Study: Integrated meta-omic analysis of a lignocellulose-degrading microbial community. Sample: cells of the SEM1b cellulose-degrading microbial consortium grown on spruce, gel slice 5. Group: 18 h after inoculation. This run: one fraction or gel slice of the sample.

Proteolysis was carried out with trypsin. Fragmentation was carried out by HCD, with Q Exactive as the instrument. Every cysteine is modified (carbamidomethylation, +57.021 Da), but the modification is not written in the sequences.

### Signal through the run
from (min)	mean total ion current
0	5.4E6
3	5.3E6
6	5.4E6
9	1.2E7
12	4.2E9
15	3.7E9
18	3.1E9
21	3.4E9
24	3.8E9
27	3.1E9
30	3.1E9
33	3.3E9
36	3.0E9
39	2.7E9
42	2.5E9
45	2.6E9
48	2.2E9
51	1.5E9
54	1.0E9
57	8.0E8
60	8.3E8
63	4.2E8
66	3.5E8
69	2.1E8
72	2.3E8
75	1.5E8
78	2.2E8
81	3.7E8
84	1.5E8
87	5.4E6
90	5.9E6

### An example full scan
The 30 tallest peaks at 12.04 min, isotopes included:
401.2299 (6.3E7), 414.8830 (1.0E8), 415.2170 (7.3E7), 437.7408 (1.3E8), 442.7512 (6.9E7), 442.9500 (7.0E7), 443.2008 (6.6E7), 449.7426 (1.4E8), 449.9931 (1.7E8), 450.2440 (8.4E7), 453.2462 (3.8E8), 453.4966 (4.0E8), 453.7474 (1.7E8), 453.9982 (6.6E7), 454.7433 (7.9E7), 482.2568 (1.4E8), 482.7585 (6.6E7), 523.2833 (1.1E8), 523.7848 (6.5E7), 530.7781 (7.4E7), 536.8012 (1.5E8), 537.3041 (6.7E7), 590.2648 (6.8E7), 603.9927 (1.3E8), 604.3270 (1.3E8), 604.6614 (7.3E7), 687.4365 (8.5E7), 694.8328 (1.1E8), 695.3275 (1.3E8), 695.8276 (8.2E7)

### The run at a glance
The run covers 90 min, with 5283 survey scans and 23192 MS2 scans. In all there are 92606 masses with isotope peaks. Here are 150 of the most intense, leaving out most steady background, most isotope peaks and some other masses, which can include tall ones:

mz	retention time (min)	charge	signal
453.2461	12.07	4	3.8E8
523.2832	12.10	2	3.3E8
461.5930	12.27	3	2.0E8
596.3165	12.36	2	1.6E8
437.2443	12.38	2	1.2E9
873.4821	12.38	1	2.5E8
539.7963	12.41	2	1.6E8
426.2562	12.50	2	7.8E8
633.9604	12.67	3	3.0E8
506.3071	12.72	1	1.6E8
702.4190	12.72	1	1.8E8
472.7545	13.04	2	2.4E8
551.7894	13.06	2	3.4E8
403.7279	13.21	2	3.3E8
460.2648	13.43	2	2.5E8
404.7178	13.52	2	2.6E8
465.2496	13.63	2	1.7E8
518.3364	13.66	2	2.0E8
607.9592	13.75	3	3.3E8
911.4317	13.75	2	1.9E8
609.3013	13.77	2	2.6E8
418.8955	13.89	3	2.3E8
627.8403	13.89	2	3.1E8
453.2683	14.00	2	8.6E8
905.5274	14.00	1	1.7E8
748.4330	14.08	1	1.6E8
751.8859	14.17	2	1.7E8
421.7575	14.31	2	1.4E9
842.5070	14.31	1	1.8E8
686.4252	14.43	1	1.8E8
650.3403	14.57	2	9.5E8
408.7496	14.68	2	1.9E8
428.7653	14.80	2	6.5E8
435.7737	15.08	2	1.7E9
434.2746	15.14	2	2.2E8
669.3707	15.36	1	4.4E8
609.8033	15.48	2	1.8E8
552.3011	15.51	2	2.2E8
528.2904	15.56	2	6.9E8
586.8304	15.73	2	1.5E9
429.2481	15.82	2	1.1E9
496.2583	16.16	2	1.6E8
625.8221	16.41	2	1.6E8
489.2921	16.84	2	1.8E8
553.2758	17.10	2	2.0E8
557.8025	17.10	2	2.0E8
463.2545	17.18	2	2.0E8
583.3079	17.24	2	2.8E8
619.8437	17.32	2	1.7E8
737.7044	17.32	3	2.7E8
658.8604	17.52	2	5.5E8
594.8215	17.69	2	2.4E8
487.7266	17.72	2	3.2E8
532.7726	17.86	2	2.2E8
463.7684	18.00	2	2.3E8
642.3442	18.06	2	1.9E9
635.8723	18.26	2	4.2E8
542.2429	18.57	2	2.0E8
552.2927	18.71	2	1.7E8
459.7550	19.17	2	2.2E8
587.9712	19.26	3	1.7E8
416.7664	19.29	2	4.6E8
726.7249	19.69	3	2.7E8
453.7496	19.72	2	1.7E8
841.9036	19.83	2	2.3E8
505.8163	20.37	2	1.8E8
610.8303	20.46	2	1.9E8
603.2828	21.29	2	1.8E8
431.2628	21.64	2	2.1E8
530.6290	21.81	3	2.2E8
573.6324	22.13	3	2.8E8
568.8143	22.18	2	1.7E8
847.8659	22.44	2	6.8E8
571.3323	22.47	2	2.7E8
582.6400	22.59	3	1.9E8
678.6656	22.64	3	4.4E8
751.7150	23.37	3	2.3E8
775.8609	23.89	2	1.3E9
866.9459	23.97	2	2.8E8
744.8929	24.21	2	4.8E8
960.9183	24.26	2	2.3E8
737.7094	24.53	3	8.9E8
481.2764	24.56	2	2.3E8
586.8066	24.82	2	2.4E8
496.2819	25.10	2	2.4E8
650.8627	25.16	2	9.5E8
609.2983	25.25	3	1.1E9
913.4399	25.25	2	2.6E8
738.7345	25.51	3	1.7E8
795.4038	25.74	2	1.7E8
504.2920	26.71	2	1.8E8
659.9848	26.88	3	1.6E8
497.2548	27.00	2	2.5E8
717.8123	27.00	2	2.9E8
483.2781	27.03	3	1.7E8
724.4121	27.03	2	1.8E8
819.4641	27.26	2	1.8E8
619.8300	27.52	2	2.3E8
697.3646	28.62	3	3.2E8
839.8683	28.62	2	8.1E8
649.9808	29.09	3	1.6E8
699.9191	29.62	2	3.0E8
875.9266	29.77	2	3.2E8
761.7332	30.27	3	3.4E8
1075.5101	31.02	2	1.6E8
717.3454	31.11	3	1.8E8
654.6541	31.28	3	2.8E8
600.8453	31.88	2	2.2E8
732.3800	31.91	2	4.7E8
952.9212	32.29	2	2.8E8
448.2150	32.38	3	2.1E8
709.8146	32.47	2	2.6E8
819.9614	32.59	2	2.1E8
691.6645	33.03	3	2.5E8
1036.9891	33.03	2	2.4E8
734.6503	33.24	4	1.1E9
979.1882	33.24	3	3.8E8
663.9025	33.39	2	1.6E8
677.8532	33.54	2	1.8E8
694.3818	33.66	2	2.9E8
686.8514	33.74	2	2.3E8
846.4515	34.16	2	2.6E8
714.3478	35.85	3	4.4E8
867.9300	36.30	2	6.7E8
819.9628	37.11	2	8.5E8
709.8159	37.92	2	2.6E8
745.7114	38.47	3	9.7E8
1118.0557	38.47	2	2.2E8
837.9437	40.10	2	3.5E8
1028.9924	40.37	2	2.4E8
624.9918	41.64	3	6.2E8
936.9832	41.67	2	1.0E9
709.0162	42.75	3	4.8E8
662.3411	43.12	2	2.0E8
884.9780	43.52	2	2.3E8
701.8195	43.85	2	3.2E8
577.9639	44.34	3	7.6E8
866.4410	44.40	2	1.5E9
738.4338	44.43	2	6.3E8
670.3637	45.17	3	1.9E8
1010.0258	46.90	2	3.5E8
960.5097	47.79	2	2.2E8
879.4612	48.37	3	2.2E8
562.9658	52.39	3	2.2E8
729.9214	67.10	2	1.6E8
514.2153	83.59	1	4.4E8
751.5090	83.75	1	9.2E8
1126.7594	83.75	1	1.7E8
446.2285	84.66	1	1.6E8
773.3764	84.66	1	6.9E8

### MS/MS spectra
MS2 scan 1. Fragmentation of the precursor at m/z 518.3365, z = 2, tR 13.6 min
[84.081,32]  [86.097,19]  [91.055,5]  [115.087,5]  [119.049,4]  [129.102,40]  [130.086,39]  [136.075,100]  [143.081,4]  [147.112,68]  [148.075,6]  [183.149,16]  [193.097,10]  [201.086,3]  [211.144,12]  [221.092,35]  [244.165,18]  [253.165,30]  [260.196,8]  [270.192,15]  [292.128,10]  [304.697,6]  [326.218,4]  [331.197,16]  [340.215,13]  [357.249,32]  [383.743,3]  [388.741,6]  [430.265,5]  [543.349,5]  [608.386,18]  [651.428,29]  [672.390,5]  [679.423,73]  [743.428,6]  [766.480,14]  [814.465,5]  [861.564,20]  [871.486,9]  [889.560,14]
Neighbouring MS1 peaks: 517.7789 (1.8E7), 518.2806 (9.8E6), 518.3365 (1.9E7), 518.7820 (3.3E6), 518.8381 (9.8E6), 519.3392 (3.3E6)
Assignments: 147.112 y1 +K; 260.196 y2 +L; 357.249 y3 +P; 766.480 y8; 383.743 y8++; 270.192 b2 +LR; 608.386 b6; 304.697 b6++; 679.423 b7 +A; 340.215 b7++; 388.741 b8++ +P; 889.560 b9 +L; 129.102 y1-H2O; 130.086 y1-NH3; 253.165 b2-NH3; 651.428 a7; 861.564 a9; 183.149 PL-CO internal; 211.144 PL internal; 84.081 K-NH3 immonium; 86.097 L/I immonium
Interpretation: LRPALGAPLK
Posterior probability: 99%
Source protein: Biotin and thiamin synthesis associated (Cthe_0654, A3DD60, Acetivibrio thermocellus)

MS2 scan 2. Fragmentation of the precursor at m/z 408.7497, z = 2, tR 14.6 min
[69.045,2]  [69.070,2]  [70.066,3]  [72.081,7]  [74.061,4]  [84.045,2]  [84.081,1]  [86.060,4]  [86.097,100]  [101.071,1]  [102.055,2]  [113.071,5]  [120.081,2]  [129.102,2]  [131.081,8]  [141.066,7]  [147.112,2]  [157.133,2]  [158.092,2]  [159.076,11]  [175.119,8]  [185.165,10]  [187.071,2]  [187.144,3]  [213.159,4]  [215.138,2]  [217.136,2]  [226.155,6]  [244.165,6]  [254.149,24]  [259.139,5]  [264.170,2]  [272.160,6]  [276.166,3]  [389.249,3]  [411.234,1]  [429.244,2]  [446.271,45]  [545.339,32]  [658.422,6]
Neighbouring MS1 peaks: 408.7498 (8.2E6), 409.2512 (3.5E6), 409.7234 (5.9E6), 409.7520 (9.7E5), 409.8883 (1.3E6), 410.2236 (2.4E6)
Assignments: 175.119 y1 +R; 276.166 y2 +T; 389.249 y3 +L; 446.271 y4 +G; 545.339 y5 +V; 658.422 y6 +I; 159.076 b2 +GT; 272.160 b3 +I; 158.092 y1-NH3; 259.139 y2-NH3; 429.244 y4-NH3; 264.170 y5-H2O++; 141.066 b2-H2O; 254.149 b3-H2O; 131.081 a2; 244.165 a3; 185.165 IV-CO internal; 187.144 TI-CO internal; 213.159 IV internal; 215.138 TI internal; 72.081 V immonium; 74.061 T immonium; 86.097 L/I immonium
Interpretation: GTIVGLTR
Posterior probability: 99%
Source protein: Glycerol kinase (glpK, A0A1H3BC00, Tepidimicrobium xylanilyticum)

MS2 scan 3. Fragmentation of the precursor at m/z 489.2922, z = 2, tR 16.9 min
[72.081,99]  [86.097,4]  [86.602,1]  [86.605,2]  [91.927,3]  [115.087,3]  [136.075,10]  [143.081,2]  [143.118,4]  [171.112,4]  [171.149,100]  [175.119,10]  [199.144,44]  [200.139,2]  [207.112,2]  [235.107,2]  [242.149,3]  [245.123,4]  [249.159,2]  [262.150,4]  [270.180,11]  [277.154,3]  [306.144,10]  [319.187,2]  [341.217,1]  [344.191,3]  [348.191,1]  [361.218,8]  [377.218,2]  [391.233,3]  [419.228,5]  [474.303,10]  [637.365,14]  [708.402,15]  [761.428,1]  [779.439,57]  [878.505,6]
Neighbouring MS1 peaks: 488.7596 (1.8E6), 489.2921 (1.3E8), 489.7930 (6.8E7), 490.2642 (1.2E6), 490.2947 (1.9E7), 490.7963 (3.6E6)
Assignments: 175.119 y1 +R; 262.150 y2 +S; 361.218 y3 +V; 474.303 y4 +L; 637.365 y5 +Y; 319.187 y5++; 708.402 y6 +A; 779.439 y7 +A; 878.505 y8 +V; 199.144 b2 +VV; 270.180 b3 +A; 341.217 b4 +A; 245.123 y2-NH3; 344.191 y3-NH3; 761.428 y7-H2O; 171.149 a2; 115.087 AA-CO internal; 143.081 AA internal; 143.118 VA-CO internal; 171.112 VA internal; 207.112 AY-CO internal; 235.107 AY internal; 242.149 VAA internal; 249.159 YL-CO internal; 277.154 YL internal; 306.144 AAY internal; 348.191 AYL internal; 419.228 AAYL internal; 72.081 V immonium; 86.097 L/I immonium; 136.075 Y immonium
Interpretation: VVAAYLVSR
Posterior probability: 99%
Source protein: Aspartokinase (Cthe_1375, A3DF78, Acetivibrio thermocellus)

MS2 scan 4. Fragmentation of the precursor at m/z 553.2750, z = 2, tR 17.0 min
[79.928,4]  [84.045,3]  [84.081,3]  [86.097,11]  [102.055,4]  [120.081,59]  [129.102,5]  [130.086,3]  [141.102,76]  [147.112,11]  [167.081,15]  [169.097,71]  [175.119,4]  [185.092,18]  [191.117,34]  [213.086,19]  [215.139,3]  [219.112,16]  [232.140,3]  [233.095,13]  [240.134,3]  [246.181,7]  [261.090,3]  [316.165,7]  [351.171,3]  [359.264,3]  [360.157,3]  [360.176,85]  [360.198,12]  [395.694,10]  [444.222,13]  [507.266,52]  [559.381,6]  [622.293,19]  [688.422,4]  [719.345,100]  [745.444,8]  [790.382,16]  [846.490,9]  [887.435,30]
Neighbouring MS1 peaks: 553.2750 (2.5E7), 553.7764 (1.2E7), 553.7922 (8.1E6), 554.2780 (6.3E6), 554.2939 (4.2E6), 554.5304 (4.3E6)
Assignments: 175.119 y1 +R; 232.140 y2 +G; 360.198 y4 +GA; 507.266 y5 +F; 622.293 y6 +D; 719.345 y7 +P; 360.176 y7++; 790.382 y8 +A; 395.694 y8++; 887.435 y9 +P; 444.222 y9++; 219.112 b2 +FA; 316.165 b3 +P; 351.171 y7-H2O++; 191.117 a2; 141.102 AP-CO internal; 169.097 AP internal; 185.092 PD-CO internal; 213.086 PD internal; 240.134 APA internal; 360.157 PDF internal; 120.081 F immonium
Interpretation: FAPAPDFGAGR
Posterior probability: 99%
Source protein: Extracellular solute-binding protein family 1 (Cst_c04690, L7VLV4, Thermoclostridium stercorarium)

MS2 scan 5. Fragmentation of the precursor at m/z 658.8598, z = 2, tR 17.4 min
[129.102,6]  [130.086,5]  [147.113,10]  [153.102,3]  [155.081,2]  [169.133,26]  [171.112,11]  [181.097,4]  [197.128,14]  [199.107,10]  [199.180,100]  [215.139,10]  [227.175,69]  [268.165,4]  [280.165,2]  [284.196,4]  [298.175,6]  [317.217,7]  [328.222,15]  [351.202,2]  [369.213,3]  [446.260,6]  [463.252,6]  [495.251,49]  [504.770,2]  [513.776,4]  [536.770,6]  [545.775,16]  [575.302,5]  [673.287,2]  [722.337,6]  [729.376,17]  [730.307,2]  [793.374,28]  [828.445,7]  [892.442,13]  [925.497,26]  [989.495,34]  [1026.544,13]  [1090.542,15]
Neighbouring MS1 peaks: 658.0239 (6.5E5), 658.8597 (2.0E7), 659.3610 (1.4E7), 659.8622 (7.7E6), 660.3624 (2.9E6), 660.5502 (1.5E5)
Assignments: 147.113 y1 +K; 317.217 y3 +GL; 446.260 y4 +E; 575.302 y5 +E; 722.337 y6 +M[+15.9949]; 793.374 y7 +A; 892.442 y8 +V; 989.495 y9 +P; 495.251 y9++; 1090.542 y10 +T; 545.775 y10++; 227.175 b2 +LI; 328.222 b3 +T; 129.102 y1-H2O; 130.086 y1-NH3; 729.376 y7-CH4SO; 828.445 y8-CH4SO; 925.497 y9-CH4SO; 463.252 y9-CH4SO++; 1026.544 y10-CH4SO; 513.776 y10-CH4SO++; 536.770 y10-H2O++; 199.180 a2; 169.133 PV-CO internal; 171.112 VA internal; 181.097 TP-H2O internal; 197.128 PV internal; 199.107 TP internal; 215.139 IT internal; 268.165 PVA internal; 280.165 TPV-H2O internal; 298.175 TPV internal; 369.213 TPVA internal; 673.287 PVAM[+15.9949]EE internal
Interpretation: LITPVAM[+15.9949]EEGLK
Posterior probability: 99%
Source protein: Elongation factor Tu (tuf, A3DJ00, Acetivibrio thermocellus)

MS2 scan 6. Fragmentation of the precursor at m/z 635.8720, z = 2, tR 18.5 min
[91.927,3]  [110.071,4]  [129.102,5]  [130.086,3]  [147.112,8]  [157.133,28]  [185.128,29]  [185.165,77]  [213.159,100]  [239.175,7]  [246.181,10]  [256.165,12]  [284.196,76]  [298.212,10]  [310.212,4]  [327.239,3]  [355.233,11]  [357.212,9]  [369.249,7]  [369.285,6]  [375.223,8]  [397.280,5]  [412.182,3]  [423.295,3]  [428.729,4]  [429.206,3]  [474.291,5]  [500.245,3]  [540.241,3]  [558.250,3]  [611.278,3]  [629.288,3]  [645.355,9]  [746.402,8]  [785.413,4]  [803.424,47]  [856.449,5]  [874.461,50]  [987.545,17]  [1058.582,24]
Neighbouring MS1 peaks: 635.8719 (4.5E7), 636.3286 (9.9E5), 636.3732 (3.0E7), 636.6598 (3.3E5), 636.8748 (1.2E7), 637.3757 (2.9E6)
Assignments: 147.112 y1 +K; 246.181 y2 +V; 375.223 y3 +E; 474.291 y4 +V; 645.355 y6 +GN; 746.402 y7 +T; 803.424 y8 +G; 874.461 y9 +A; 987.545 y10 +L; 1058.582 y11 +A; 213.159 b2 +VL; 284.196 b3 +A; 397.280 b4 +L; 129.102 y1-H2O; 130.086 y1-NH3; 357.212 y3-H2O; 785.413 y8-H2O; 856.449 y9-H2O; 428.729 y9-H2O++; 185.165 a2; 369.285 a4; 157.133 LA-CO internal; 185.128 LA internal; 256.165 ALA internal; 298.212 LAL internal; 369.249 LALA internal
Interpretation: VLALAGTGNVEVK
Posterior probability: 99%
Source protein: Elongation factor Tu (tuf, L7VVM9, Thermoclostridium stercorarium)

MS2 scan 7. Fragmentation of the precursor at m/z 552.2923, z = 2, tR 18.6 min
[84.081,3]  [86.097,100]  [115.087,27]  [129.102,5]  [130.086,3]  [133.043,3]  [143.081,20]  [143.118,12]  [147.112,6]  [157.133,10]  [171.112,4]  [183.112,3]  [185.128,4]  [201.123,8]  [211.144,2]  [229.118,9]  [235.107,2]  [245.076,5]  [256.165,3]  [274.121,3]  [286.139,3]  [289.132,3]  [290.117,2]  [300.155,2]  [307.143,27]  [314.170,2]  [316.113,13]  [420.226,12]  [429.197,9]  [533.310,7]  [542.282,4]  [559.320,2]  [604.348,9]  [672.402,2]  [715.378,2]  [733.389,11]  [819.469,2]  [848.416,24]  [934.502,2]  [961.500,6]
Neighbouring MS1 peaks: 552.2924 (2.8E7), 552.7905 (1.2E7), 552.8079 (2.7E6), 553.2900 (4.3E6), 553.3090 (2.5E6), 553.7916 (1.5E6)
Assignments: 147.112 y1 +K; 307.143 y2 +C; 420.226 y3 +L; 533.310 y4 +L; 604.348 y5 +A; 733.389 y6 +E; 848.416 y7 +D; 961.500 y8 +I; 143.081 b2 +AA; 256.165 b3 +I; 129.102 y1-H2O; 130.086 y1-NH3; 289.132 y2-H2O; 290.117 y2-NH3; 715.378 y6-H2O; 115.087 a2; 157.133 AI-CO internal; 185.128 AI internal; 201.123 ID-CO internal; 229.118 ID internal; 245.076 DE internal; 274.121 LC internal; 300.155 AID internal; 314.170 EAL internal; 316.113 DEA internal; 429.197 AIDE internal; 84.081 K-NH3 immonium; 86.097 L/I immonium; 133.043 C(cam) immonium
Interpretation: AAIDEALLCK
Posterior probability: 99%
Source protein: Tryptophan synthase beta chain (trpB, A3DER4, Acetivibrio thermocellus)
Apparently also in the isolation window: AVDFLVQNAK (2+, m/z 552.81): 171.112 b2; 286.139 b3; 559.320 y5; 672.402 y6; 819.469 y7; 934.502 y8

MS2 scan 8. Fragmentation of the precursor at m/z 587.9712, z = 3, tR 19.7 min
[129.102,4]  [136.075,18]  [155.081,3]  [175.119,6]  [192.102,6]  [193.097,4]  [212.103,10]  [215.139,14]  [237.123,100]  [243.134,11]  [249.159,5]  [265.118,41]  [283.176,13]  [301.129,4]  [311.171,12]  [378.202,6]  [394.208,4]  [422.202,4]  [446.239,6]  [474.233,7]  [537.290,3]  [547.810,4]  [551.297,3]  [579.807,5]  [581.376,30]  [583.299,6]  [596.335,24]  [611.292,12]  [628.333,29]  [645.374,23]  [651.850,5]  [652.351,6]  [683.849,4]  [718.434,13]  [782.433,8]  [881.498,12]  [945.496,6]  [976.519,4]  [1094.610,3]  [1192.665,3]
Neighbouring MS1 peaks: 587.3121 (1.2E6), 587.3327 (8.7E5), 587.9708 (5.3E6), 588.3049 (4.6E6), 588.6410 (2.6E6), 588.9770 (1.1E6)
Assignments: 175.119 y1 +R; 645.374 y5; 782.433 y6 +H; 945.496 y7 +Y; 551.297 y9++ +GV; 579.807 y10++ +G; 628.333 y11++ +P; 265.118 b2 +TY; 378.202 b3 +L; 581.376 y5-CH4SO; 718.434 y6-CH4SO; 881.498 y7-CH4SO; 1094.610 y10-CH4SO; 547.810 y10-CH4SO++; 596.335 y11-CH4SO++; 683.849 y12-H2O++; 237.123 a2; 155.081 PG internal; 212.103 PGG internal; 215.139 LE-CO internal; 243.134 LE internal; 301.129 YH internal; 311.171 PGGV internal; 474.233 PGGVY internal; 611.292 PGGVYH internal; 136.075 Y immonium
Interpretation: TYLEPGGVYHPLIM[+15.9949]R
Posterior probability: 99%
Source protein: Fe-S oxidoreductase (COPRO5265_1239, B5Y9U8, Coprothermobacter proteolyticus)

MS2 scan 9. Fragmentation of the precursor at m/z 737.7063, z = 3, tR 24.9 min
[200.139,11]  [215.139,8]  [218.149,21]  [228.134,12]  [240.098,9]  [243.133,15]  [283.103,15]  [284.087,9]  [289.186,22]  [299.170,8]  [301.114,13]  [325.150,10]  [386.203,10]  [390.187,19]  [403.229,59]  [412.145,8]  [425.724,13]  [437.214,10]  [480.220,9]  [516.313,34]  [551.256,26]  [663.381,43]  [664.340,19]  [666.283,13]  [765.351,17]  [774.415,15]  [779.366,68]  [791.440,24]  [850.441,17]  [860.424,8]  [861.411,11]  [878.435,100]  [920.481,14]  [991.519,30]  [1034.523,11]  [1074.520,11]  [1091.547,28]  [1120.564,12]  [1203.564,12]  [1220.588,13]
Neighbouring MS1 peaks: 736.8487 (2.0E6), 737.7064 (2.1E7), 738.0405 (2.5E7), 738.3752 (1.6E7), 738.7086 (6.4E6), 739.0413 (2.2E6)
Assignments: 218.149 y2 +AK; 289.186 y3 +A; 403.229 y4 +N; 516.313 y5 +I; 663.381 y6 +F; 791.440 y7 +Q; 920.481 y8 +E; 1034.523 y9 +N; 1091.547 y10 +G; 1220.588 y11 +E; 437.214 b4; 551.256 b5 +N; 664.340 b6 +I; 779.366 b7 +D; 390.187 b7++; 878.435 b8 +V; 991.519 b9 +L; 1120.564 b10 +E; 200.139 y2-H2O; 386.203 y4-NH3; 774.415 y7-NH3; 1074.520 y10-NH3; 1203.564 y11-NH3; 860.424 b8-H2O; 861.411 b8-NH3; 850.441 a8; 215.139 LE-CO internal; 228.134 NI internal; 243.133 LE internal; 283.103 EGN-H2O internal; 299.170 INA internal; 301.114 EGN internal; 480.220 HNID internal
Interpretation: LGEHNIDVLEGNEQFINAAK
Posterior probability: 99%
Source protein: Trypsin (P00761, Sus scrofa), a common contaminant

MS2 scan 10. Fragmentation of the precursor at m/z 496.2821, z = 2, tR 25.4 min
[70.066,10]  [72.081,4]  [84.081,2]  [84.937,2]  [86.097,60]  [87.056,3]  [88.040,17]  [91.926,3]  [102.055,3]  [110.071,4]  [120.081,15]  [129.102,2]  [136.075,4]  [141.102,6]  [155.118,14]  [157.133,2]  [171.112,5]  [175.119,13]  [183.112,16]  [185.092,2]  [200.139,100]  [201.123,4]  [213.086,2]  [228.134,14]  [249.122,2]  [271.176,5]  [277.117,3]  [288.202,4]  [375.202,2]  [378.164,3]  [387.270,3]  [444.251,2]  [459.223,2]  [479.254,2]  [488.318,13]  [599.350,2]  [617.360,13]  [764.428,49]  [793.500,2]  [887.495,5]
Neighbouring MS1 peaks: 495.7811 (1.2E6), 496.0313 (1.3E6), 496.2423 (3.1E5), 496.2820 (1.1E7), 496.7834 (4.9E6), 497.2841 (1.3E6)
Assignments: 175.119 y1 +R; 288.202 y2 +I; 387.270 y3 +V; 488.318 y4 +T; 617.360 y5 +E; 764.428 y6 +F; 228.134 b2 +NI; 375.202 b3 +F; 271.176 y2-NH3; 599.350 y5-H2O; 87.056 a1; 200.139 a2; 183.112 TV-H2O internal; 201.123 TV internal; 249.122 FE-CO internal; 277.117 FE internal; 378.164 FET internal; 72.081 V immonium; 86.097 L/I immonium; 102.055 E immonium; 120.081 F immonium
Interpretation: NIFETVIR
Posterior probability: 99%
Source protein: Glucose-6-phosphate isomerase (pgi, A3DBX9, Acetivibrio thermocellus)

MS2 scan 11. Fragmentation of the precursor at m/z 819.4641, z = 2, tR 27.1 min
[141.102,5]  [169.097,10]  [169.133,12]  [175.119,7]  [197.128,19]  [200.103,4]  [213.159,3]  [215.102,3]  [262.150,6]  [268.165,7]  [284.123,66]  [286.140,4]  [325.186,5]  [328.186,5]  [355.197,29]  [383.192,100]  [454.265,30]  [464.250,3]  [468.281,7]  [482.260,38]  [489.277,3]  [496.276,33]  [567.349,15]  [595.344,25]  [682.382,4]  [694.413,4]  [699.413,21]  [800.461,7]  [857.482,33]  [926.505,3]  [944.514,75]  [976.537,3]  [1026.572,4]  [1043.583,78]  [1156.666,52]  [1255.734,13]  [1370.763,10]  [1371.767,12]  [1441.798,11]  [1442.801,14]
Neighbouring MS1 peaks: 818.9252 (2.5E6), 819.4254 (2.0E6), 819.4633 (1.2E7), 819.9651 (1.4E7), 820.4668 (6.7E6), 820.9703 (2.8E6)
Assignments: 175.119 y1 +R; 262.150 y2 +S; 489.277 y4 +NI; 699.413 y6 +PI; 800.461 y7 +T; 857.482 y8 +G; 944.514 y9 +S; 1043.583 y10 +V; 1156.666 y11 +I; 1255.734 y12 +V; 1370.763 y13 +D; 1441.798 y14 +A; 197.128 b2 +VP; 268.165 b3 +A; 383.192 b4 +D; 482.260 b5 +V; 595.344 b6 +I; 694.413 b7 +V; 682.382 y6-NH3; 926.505 y9-H2O; 464.250 b5-H2O; 169.133 a2; 355.197 a4; 454.265 a5; 567.349 a6; 141.102 PA-CO internal; 169.097 PA internal; 213.159 VI internal; 215.102 DV internal; 284.123 PAD internal; 286.140 ADV internal; 325.186 PIN internal; 328.186 DVI internal; 496.276 PADVI internal; 1371.767 y13 iso1; 1442.801 y14 iso1
Interpretation: VPADVIVSGTPINISR
Posterior probability: 99%
Source protein: CobW/HypB/UreG nucleotide-binding domain-containing protein (COPRO5265_1089, B5Y9F3, Coprothermobacter proteolyticus)

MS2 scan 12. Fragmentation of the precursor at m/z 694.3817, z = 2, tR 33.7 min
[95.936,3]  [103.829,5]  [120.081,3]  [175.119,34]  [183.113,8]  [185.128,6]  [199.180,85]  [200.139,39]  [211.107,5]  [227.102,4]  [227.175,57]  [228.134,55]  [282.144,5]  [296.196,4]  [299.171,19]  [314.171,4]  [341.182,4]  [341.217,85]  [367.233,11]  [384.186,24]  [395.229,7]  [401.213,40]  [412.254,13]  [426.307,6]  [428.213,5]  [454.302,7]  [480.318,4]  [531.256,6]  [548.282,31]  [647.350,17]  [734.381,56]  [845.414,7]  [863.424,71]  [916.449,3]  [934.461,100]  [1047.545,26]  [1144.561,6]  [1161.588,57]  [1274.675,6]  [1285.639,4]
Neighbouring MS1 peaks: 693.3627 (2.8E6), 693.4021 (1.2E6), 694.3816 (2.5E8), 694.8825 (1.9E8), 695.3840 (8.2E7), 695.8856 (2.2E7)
Assignments: 175.119 y1 +R; 401.213 y3 +PE; 548.282 y4 +F; 647.350 y5 +V; 734.381 y6 +S; 863.424 y7 +E; 934.461 y8 +A; 1047.545 y9 +L; 1161.588 y10 +N; 1274.675 y11 +L; 227.175 b2 +IL; 341.217 b3 +N; 454.302 b4 +L; 384.186 y3-NH3; 531.256 y4-NH3; 845.414 y7-H2O; 916.449 y8-H2O; 1144.561 y10-NH3; 199.180 a2; 426.307 a4; 185.128 LA internal; 200.139 LN-CO internal; 227.102 PE internal; 228.134 LN internal; 299.171 NLA internal; 314.171 LAE internal; 412.254 LNLA internal; 428.213 NLAE internal; 120.081 F immonium
Interpretation: ILNLAESVFPER
Posterior probability: 75%

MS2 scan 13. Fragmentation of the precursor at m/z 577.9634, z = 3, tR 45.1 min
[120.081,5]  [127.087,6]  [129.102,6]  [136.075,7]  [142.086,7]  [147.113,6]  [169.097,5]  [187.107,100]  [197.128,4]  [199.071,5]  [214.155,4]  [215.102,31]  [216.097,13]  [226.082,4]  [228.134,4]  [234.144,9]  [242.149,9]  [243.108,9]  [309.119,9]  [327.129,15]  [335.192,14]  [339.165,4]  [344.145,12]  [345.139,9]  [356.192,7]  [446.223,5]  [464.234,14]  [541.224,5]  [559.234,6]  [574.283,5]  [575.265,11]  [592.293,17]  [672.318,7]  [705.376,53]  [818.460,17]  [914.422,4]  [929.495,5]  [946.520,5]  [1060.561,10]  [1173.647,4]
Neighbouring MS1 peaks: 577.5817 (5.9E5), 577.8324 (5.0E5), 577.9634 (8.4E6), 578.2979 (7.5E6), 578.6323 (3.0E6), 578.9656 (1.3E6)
Assignments: 147.113 y1 +K; 234.144 y2 +S; 335.192 y3 +T; 464.234 y4 +E; 592.293 y5 +Q; 705.376 y6 +L; 818.460 y7 +I; 946.520 y8 +Q; 1060.561 y9 +N; 1173.647 y10 +I; 215.102 b2 +DV; 344.145 b3 +E; 559.234 b5 +SQ; 672.318 b6 +I; 914.422 b8 +NQ; 129.102 y1-H2O; 446.223 y4-H2O; 574.283 y5-H2O; 575.265 y5-NH3; 929.495 y8-NH3; 541.224 b5-H2O; 187.107 a2; 214.155 QI-CO internal; 216.097 SQ internal; 228.134 IN internal; 242.149 QI internal; 243.108 NQ internal; 327.129 ESQ-H2O internal; 345.139 ESQ internal; 356.192 QIN internal
Interpretation: DVESQINQILQETSK
Posterior probability: 99%
Source protein: Extracellular solute-binding protein family 1 (Cthe_1020, A3DE73, Acetivibrio thermocellus)

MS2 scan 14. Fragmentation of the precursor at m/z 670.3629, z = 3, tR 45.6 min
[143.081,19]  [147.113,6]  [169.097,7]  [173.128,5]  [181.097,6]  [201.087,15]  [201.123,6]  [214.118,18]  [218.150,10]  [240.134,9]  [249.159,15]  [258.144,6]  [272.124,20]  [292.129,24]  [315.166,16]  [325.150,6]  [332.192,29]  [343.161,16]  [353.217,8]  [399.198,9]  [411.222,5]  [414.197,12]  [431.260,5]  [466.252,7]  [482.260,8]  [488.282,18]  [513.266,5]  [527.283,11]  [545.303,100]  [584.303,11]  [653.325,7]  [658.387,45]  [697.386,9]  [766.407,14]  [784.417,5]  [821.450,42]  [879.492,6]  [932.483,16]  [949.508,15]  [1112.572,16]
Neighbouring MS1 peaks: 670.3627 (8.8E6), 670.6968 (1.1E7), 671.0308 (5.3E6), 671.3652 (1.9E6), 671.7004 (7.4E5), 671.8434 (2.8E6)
Assignments: 147.113 y1 +K; 218.150 y2 +A; 332.192 y3 +N; 431.260 y4 +V; 488.282 y5 +G; 545.303 y6 +G; 658.387 y7 +I; 821.450 y8 +Y; 949.508 y9 +Q; 1112.572 y10 +Y; 143.081 b2 +AA; 214.118 b3 +A; 343.161 b4 +E; 414.197 b5 +A; 527.283 b6 +L; 584.303 b7 +G; 697.386 b8 +L; 784.417 b9 +S; 201.123 y2-NH3; 315.166 y3-NH3; 932.483 y9-NH3; 325.150 b4-H2O; 766.407 b9-H2O; 879.492 b10-H2O; 201.087 AE internal; 240.134 GLS-H2O internal; 258.144 GLS internal; 272.124 AAE internal; 292.129 YQ internal
Interpretation: AAAEALGLSLYQYIGGVNAK
Posterior probability: 99%
Source protein: Enolase (eno, A3DBQ5, Acetivibrio thermocellus)

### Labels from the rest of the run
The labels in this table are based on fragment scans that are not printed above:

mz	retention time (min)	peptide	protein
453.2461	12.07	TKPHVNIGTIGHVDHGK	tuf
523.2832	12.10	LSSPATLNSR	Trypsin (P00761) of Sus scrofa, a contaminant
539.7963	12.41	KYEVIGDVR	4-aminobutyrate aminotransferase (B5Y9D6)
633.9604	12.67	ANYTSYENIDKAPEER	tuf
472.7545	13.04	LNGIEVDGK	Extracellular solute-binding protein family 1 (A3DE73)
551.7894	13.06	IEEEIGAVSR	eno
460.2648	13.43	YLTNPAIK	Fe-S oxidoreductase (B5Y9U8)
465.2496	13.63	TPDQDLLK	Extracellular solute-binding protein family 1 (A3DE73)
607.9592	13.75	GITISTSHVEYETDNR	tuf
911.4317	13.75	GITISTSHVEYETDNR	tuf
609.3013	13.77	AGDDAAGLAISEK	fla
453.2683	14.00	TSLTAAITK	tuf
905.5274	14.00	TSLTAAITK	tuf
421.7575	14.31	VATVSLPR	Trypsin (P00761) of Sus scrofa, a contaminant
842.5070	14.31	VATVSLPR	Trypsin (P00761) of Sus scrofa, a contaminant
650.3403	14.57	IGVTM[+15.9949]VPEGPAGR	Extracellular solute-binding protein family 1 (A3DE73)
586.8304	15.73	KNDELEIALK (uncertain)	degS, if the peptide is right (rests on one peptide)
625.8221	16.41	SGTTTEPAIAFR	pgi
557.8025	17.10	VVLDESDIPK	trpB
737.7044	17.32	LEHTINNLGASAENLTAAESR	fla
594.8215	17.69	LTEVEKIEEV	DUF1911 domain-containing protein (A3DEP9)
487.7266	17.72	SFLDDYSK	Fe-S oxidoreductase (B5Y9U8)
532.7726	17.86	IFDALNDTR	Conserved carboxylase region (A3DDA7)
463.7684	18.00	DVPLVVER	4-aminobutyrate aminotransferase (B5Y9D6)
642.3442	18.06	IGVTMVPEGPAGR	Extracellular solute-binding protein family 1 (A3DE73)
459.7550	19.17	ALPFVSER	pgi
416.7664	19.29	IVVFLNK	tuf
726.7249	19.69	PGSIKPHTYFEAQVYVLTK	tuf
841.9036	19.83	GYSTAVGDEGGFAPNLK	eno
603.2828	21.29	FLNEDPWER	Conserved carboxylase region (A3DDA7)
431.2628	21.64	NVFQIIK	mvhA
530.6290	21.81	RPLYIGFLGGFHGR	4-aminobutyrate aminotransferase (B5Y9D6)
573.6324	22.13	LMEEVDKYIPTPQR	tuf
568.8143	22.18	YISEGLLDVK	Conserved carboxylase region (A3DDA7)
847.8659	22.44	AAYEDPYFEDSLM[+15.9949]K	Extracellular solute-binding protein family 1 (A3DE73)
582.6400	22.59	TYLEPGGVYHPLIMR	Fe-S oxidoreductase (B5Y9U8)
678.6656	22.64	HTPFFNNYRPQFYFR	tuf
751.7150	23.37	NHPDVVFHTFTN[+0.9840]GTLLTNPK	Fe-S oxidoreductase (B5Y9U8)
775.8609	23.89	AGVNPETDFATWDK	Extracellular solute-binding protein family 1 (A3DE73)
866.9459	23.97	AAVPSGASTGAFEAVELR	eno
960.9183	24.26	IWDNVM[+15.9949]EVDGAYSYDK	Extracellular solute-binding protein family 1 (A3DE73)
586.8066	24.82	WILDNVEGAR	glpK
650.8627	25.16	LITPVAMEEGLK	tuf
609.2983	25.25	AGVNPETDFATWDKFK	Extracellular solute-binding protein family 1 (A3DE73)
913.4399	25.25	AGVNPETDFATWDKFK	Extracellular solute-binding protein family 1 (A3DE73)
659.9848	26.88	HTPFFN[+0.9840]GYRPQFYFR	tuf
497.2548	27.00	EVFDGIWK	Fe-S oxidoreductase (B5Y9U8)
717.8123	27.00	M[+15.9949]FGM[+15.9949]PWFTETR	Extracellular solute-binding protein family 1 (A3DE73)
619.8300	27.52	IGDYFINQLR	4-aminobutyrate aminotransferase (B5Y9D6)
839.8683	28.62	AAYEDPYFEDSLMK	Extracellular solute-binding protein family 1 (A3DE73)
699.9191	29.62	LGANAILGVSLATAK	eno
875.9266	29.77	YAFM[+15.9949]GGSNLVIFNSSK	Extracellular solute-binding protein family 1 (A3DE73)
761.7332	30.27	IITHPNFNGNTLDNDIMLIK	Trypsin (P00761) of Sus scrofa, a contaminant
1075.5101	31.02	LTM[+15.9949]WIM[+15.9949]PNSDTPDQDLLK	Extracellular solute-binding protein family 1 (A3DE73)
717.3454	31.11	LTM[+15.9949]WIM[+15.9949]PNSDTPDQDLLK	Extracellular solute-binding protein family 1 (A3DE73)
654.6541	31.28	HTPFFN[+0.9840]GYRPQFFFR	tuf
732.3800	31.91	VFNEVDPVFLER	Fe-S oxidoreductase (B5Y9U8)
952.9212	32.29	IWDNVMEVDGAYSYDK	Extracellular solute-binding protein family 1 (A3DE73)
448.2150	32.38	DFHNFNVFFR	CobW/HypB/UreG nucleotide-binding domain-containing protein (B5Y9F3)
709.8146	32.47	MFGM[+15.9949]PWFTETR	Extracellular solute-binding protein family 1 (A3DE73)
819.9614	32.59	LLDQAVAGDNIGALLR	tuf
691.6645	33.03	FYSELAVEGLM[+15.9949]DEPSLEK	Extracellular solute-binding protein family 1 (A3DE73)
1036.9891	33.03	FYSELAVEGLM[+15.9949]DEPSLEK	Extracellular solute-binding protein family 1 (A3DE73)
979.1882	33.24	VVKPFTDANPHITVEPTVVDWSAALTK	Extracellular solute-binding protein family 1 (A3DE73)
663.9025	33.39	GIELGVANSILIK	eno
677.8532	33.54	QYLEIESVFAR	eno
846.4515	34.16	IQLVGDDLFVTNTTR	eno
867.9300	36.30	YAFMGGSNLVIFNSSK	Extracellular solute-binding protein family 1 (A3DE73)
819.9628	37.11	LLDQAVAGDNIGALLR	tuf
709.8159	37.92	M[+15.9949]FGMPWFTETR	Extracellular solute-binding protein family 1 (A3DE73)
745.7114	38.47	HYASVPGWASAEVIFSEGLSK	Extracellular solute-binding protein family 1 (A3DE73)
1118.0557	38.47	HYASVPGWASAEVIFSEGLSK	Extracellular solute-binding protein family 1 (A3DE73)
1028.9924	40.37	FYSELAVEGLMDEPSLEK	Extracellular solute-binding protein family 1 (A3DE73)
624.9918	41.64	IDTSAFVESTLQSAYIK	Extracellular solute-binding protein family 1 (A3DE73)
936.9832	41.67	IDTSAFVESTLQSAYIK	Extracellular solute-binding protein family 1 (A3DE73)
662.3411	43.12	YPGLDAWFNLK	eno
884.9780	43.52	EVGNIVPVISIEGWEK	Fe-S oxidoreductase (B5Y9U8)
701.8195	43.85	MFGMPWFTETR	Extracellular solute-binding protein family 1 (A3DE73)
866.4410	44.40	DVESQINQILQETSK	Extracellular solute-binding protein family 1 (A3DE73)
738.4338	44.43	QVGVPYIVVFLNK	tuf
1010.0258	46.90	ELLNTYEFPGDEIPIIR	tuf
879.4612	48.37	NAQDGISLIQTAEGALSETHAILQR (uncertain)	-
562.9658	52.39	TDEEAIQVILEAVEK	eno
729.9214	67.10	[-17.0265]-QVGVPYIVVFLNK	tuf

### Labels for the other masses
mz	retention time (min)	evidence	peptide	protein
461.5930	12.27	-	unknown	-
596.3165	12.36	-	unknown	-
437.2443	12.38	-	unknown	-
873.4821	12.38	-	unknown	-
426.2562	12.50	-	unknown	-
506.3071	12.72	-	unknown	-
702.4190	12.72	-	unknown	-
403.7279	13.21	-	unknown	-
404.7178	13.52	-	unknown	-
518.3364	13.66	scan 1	LRPALGAPLK	Biotin and thiamin synthesis associated (A3DD60)
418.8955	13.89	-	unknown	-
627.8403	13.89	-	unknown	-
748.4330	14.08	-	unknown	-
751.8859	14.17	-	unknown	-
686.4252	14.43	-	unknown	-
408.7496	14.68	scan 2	GTIVGLTR	glpK
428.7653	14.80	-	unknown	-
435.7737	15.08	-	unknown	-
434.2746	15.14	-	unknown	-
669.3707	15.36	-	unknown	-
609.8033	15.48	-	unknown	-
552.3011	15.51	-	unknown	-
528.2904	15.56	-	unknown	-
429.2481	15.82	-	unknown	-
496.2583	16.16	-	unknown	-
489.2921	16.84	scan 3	VVAAYLVSR	Aspartokinase (A3DF78)
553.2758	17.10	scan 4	FAPAPDFGAGR	Extracellular solute-binding protein family 1 (L7VLV4)
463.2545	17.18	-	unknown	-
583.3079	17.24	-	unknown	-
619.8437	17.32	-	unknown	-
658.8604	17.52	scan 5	LITPVAM[+15.9949]EEGLK	tuf
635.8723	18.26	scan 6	VLALAGTGNVEVK	tuf
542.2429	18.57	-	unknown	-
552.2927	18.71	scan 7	AAIDEALLCK	trpB
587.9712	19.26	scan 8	TYLEPGGVYHPLIM[+15.9949]R	Fe-S oxidoreductase (B5Y9U8)
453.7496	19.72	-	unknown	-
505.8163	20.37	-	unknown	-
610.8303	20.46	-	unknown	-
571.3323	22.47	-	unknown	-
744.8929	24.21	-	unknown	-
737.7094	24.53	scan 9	LGEHNIDVLEGNEQFINAAK	Trypsin (P00761) of Sus scrofa, a contaminant
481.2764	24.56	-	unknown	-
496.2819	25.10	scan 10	NIFETVIR	pgi
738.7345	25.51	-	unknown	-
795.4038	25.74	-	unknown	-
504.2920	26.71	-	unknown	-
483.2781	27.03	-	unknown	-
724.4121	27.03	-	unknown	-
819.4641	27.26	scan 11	VPADVIVSGTPINISR	CobW/HypB/UreG nucleotide-binding domain-containing protein (B5Y9F3)
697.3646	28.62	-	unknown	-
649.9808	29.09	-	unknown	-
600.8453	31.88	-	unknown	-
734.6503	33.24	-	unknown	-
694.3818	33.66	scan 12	ILNLAESVFPER (uncertain)	-
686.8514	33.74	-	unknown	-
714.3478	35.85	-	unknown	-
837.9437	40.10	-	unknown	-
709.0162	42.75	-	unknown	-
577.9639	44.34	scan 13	DVESQINQILQETSK	Extracellular solute-binding protein family 1 (A3DE73)
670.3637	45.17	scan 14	AAAEALGLSLYQYIGGVNAK	eno
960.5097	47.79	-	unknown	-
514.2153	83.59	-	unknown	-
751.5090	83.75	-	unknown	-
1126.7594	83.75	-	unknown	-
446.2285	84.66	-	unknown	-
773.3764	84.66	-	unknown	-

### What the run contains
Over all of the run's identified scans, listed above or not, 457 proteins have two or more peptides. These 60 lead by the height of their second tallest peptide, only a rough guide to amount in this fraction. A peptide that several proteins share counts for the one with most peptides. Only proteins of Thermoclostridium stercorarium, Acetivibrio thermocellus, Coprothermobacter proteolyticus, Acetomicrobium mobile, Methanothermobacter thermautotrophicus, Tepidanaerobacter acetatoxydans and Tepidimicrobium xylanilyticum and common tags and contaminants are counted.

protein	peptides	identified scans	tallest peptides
Extracellular solute-binding protein family 1 (Cthe_1020, A3DE73, Acetivibrio thermocellus)	67	985	1.9E9 1.5E9 1.3E9
Trypsin (P00761, Sus scrofa), a common contaminant	9	79	1.4E9 8.9E8 3.4E8
Elongation factor Tu (tuf, A3DJ00, Acetivibrio thermocellus)	38	352	9.5E8 8.6E8 8.5E8
Elongation factor Tu (tuf, L7VVM9, Thermoclostridium stercorarium)	14	200	6.3E8 4.2E8 2.8E8
Fe-S oxidoreductase (COPRO5265_1239, B5Y9U8, Coprothermobacter proteolyticus)	38	200	4.7E8 3.2E8 2.5E8
Enolase (eno, A3DBQ5, Acetivibrio thermocellus)	35	273	3.4E8 3.0E8 2.8E8
Flagellin (fla, L7VMT1, Thermoclostridium stercorarium)	5	16	2.7E8 2.6E8 1.1E8
4-aminobutyrate aminotransferase (COPRO5265_1072, B5Y9D6, Coprothermobacter proteolyticus)	27	98	2.3E8 2.3E8 2.2E8
Glucose-6-phosphate isomerase (pgi, A3DBX9, Acetivibrio thermocellus)	31	109	2.4E8 2.2E8 1.6E8
Glycerol kinase (glpK, A0A1H3BC00, Tepidimicrobium xylanilyticum)	5	8	2.4E8 1.9E8 6.3E6
CobW/HypB/UreG nucleotide-binding domain-containing protein (COPRO5265_1089, B5Y9F3, Coprothermobacter proteolyticus)	41	160	2.1E8 1.8E8 1.5E8
Conserved carboxylase region (Cthe_0701, A3DDA7, Acetivibrio thermocellus)	38	120	2.2E8 1.8E8 1.7E8
Tryptophan synthase beta chain (trpB, A3DER4, Acetivibrio thermocellus)	24	88	2.0E8 1.7E8 1.5E8
Extracellular solute-binding protein family 1 (Cst_c04690, L7VLV4, Thermoclostridium stercorarium)	8	26	2.0E8 1.5E8 1.2E8
Elongation factor Tu (tuf, A0A1H3D2Z4, Tepidimicrobium xylanilyticum)	8	26	1.6E8 1.4E8 9.4E7
Biotin and thiamin synthesis associated (Cthe_0654, A3DD60, Acetivibrio thermocellus)	31	104	2.0E8 1.3E8 1.2E8
Citrate synthase (Cthe_3027, A3DJU4, Acetivibrio thermocellus)	26	191	1.3E8 1.2E8 1.2E8
Methyl-coenzyme M reductase I subunit beta (mcrB, O27236, Methanothermobacter thermautotrophicus)	23	95	1.3E8 1.2E8 1.0E8
DUF1911 domain-containing protein (Cthe_1196, A3DEP9, Acetivibrio thermocellus)	26	91	2.4E8 1.2E8 1.1E8
Elongation factor 1-alpha (tuf, O27132, Methanothermobacter thermautotrophicus)	24	87	1.3E8 1.2E8 1.0E8
Enolase (eno, B5Y9E0, Coprothermobacter proteolyticus)	18	87	1.3E8 1.2E8 9.4E7
Aminotransferase class V (TEPIRE1_1470, F4LUX8, Tepidanaerobacter acetatoxydans)	10	15	1.3E8 1.2E8 8.2E7
Glycerol kinase (glpK, F4LVR2, Tepidanaerobacter acetatoxydans)	9	120	1.7E8 1.0E8 9.0E7
F420-non-reducing hydrogenase subunit A (mvhA, Q50783, Methanothermobacter thermautotrophicus)	29	103	2.1E8 1.0E8 9.9E7
Glutamate dehydrogenase (Cthe_0374, A3DCD3, Acetivibrio thermocellus)	28	73	1.0E8 1.0E8 8.9E7
M18 family aminopeptidase (lap, B5Y7J5, Coprothermobacter proteolyticus)	28	66	1.0E8 1.0E8 8.0E7
Extracellular solute-binding protein family 1 (Cst_c26520, L7VS50, Thermoclostridium stercorarium)	14	63	1.5E8 1.0E8 1.0E8
Xylose isomerase (xylA2, L7VN56, Thermoclostridium stercorarium)	14	55	1.2E8 9.9E7 7.8E7
Asparagine--tRNA ligase (asnS, A3DBI2, Acetivibrio thermocellus)	23	52	9.3E7 9.1E7 8.5E7
Aspartokinase (Cthe_1375, A3DF78, Acetivibrio thermocellus)	29	63	1.8E8 9.0E7 8.6E7
Elongation factor Tu (tuf, B5Y989, Coprothermobacter proteolyticus)	25	116	1.5E8 8.8E7 8.8E7
Serine--tRNA ligase (serS, A3DI04, Acetivibrio thermocellus)	26	80	1.0E8 8.8E7 8.7E7
Phenylacetate--CoA ligase (Cthe_2792, A3DJ62, Acetivibrio thermocellus)	20	60	8.8E7 8.7E7 7.2E7
S-adenosylmethionine synthase (metK, A3DHM4, Acetivibrio thermocellus)	17	33	9.3E7 8.5E7 8.3E7
Beta-glucosidase A (bglA, P26208, Acetivibrio thermocellus)	22	51	9.2E7 8.2E7 7.5E7
Pyruvate carboxyltransferase (Cthe_3157, A3DK73, Acetivibrio thermocellus)	33	84	8.3E7 7.5E7 4.6E7
V-type ATP synthase beta chain (atpB, A3DHP1, Acetivibrio thermocellus)	28	82	7.5E7 7.5E7 5.9E7
Lipoprotein (Cthe_1098, A3DEF1, Acetivibrio thermocellus)	27	68	1.1E8 7.4E7 6.6E7
YvlB/LiaX N-terminal domain-containing protein (Cthe_2130, A3DHA6, Acetivibrio thermocellus)	14	44	9.9E7 7.2E7 7.0E7
Carboxyl transferase (Cthe_0699, A3DDA5, Acetivibrio thermocellus)	23	64	7.4E7 6.9E7 6.5E7
Sulfide dehydrogenase (Flavoprotein) subunit SudA (SAMN05660923_01988, A0A1H3A538, Tepidimicrobium xylanilyticum)	4	14	1.4E8 6.5E7 5.6E7
Glutamate synthase (NADPH), homotetrameric (Cthe_0372, A3DCD1, Acetivibrio thermocellus)	22	48	7.0E7 6.3E7 4.7E7
Gamma-glutamyl phosphate reductase (proA, A3DC22, Acetivibrio thermocellus)	19	55	8.5E7 6.2E7 5.5E7
Cysteine--tRNA ligase (cysS, A3DH43, Acetivibrio thermocellus)	23	69	6.2E7 5.9E7 5.0E7
Dihydrolipoyl dehydrogenase (lpdA, B5Y9P9, Coprothermobacter proteolyticus)	14	35	6.2E7 5.8E7 5.4E7
DUF1911 domain-containing protein (Cthe_2855, A3DJC5, Acetivibrio thermocellus)	7	31	1.0E8 5.7E7 2.8E7
Tyrosine--tRNA ligase (tyrS, A3DDC9, Acetivibrio thermocellus)	21	54	6.9E7 5.6E7 5.6E7
Methyl-coenzyme M reductase II subunit beta (mrtB, P21111, Methanothermobacter thermautotrophicus)	21	55	5.7E7 5.5E7 4.2E7
IMP dehydrogenase (Cthe_0681, A3DD87, Acetivibrio thermocellus)	25	46	1.4E8 5.5E7 4.9E7
Chorismate synthase (aroC, A3DDD8, Acetivibrio thermocellus)	21	58	6.0E7 5.4E7 4.5E7
Glycine--tRNA ligase (glyQS, A3DF15, Acetivibrio thermocellus)	20	33	6.1E7 5.3E7 2.9E7
3-oxoacyl-[acyl-carrier-protein] synthase 2 (Cthe_0932, A3DDY7, Acetivibrio thermocellus)	23	171	5.9E7 5.2E7 4.5E7
Corrinoid/iron-sulfur protein large subunit (acsC, F4LVQ0, Tepidanaerobacter acetatoxydans)	7	21	6.0E7 5.0E7 1.9E7
Serine hydroxymethyltransferase (glyA, A3DEB1, Acetivibrio thermocellus)	13	23	5.5E7 4.9E7 3.8E7
DUF1911 domain-containing protein (Cthe_2826, A3DJ96, Acetivibrio thermocellus)	18	41	1.1E8 4.8E7 4.0E7
Serine hydroxymethyltransferase (glyA, B5Y8G6, Coprothermobacter proteolyticus)	14	23	5.1E7 4.8E7 3.3E7
Enolase (eno, L7VLP4, Thermoclostridium stercorarium)	11	38	5.2E7 4.4E7 3.9E7
RNA polymerase sigma factor SigA (sigA, A3DDV0, Acetivibrio thermocellus)	10	31	6.8E7 4.4E7 2.5E7
2,3-bisphosphoglycerate-independent phosphoglycerate mutase (gpmI, A3DBQ2, Acetivibrio thermocellus)	22	50	4.5E7 4.2E7 3.1E7
6-phosphogluconate dehydrogenase, decarboxylating (gnd, L7VV64, Thermoclostridium stercorarium)	14	38	4.8E7 3.9E7 2.1E7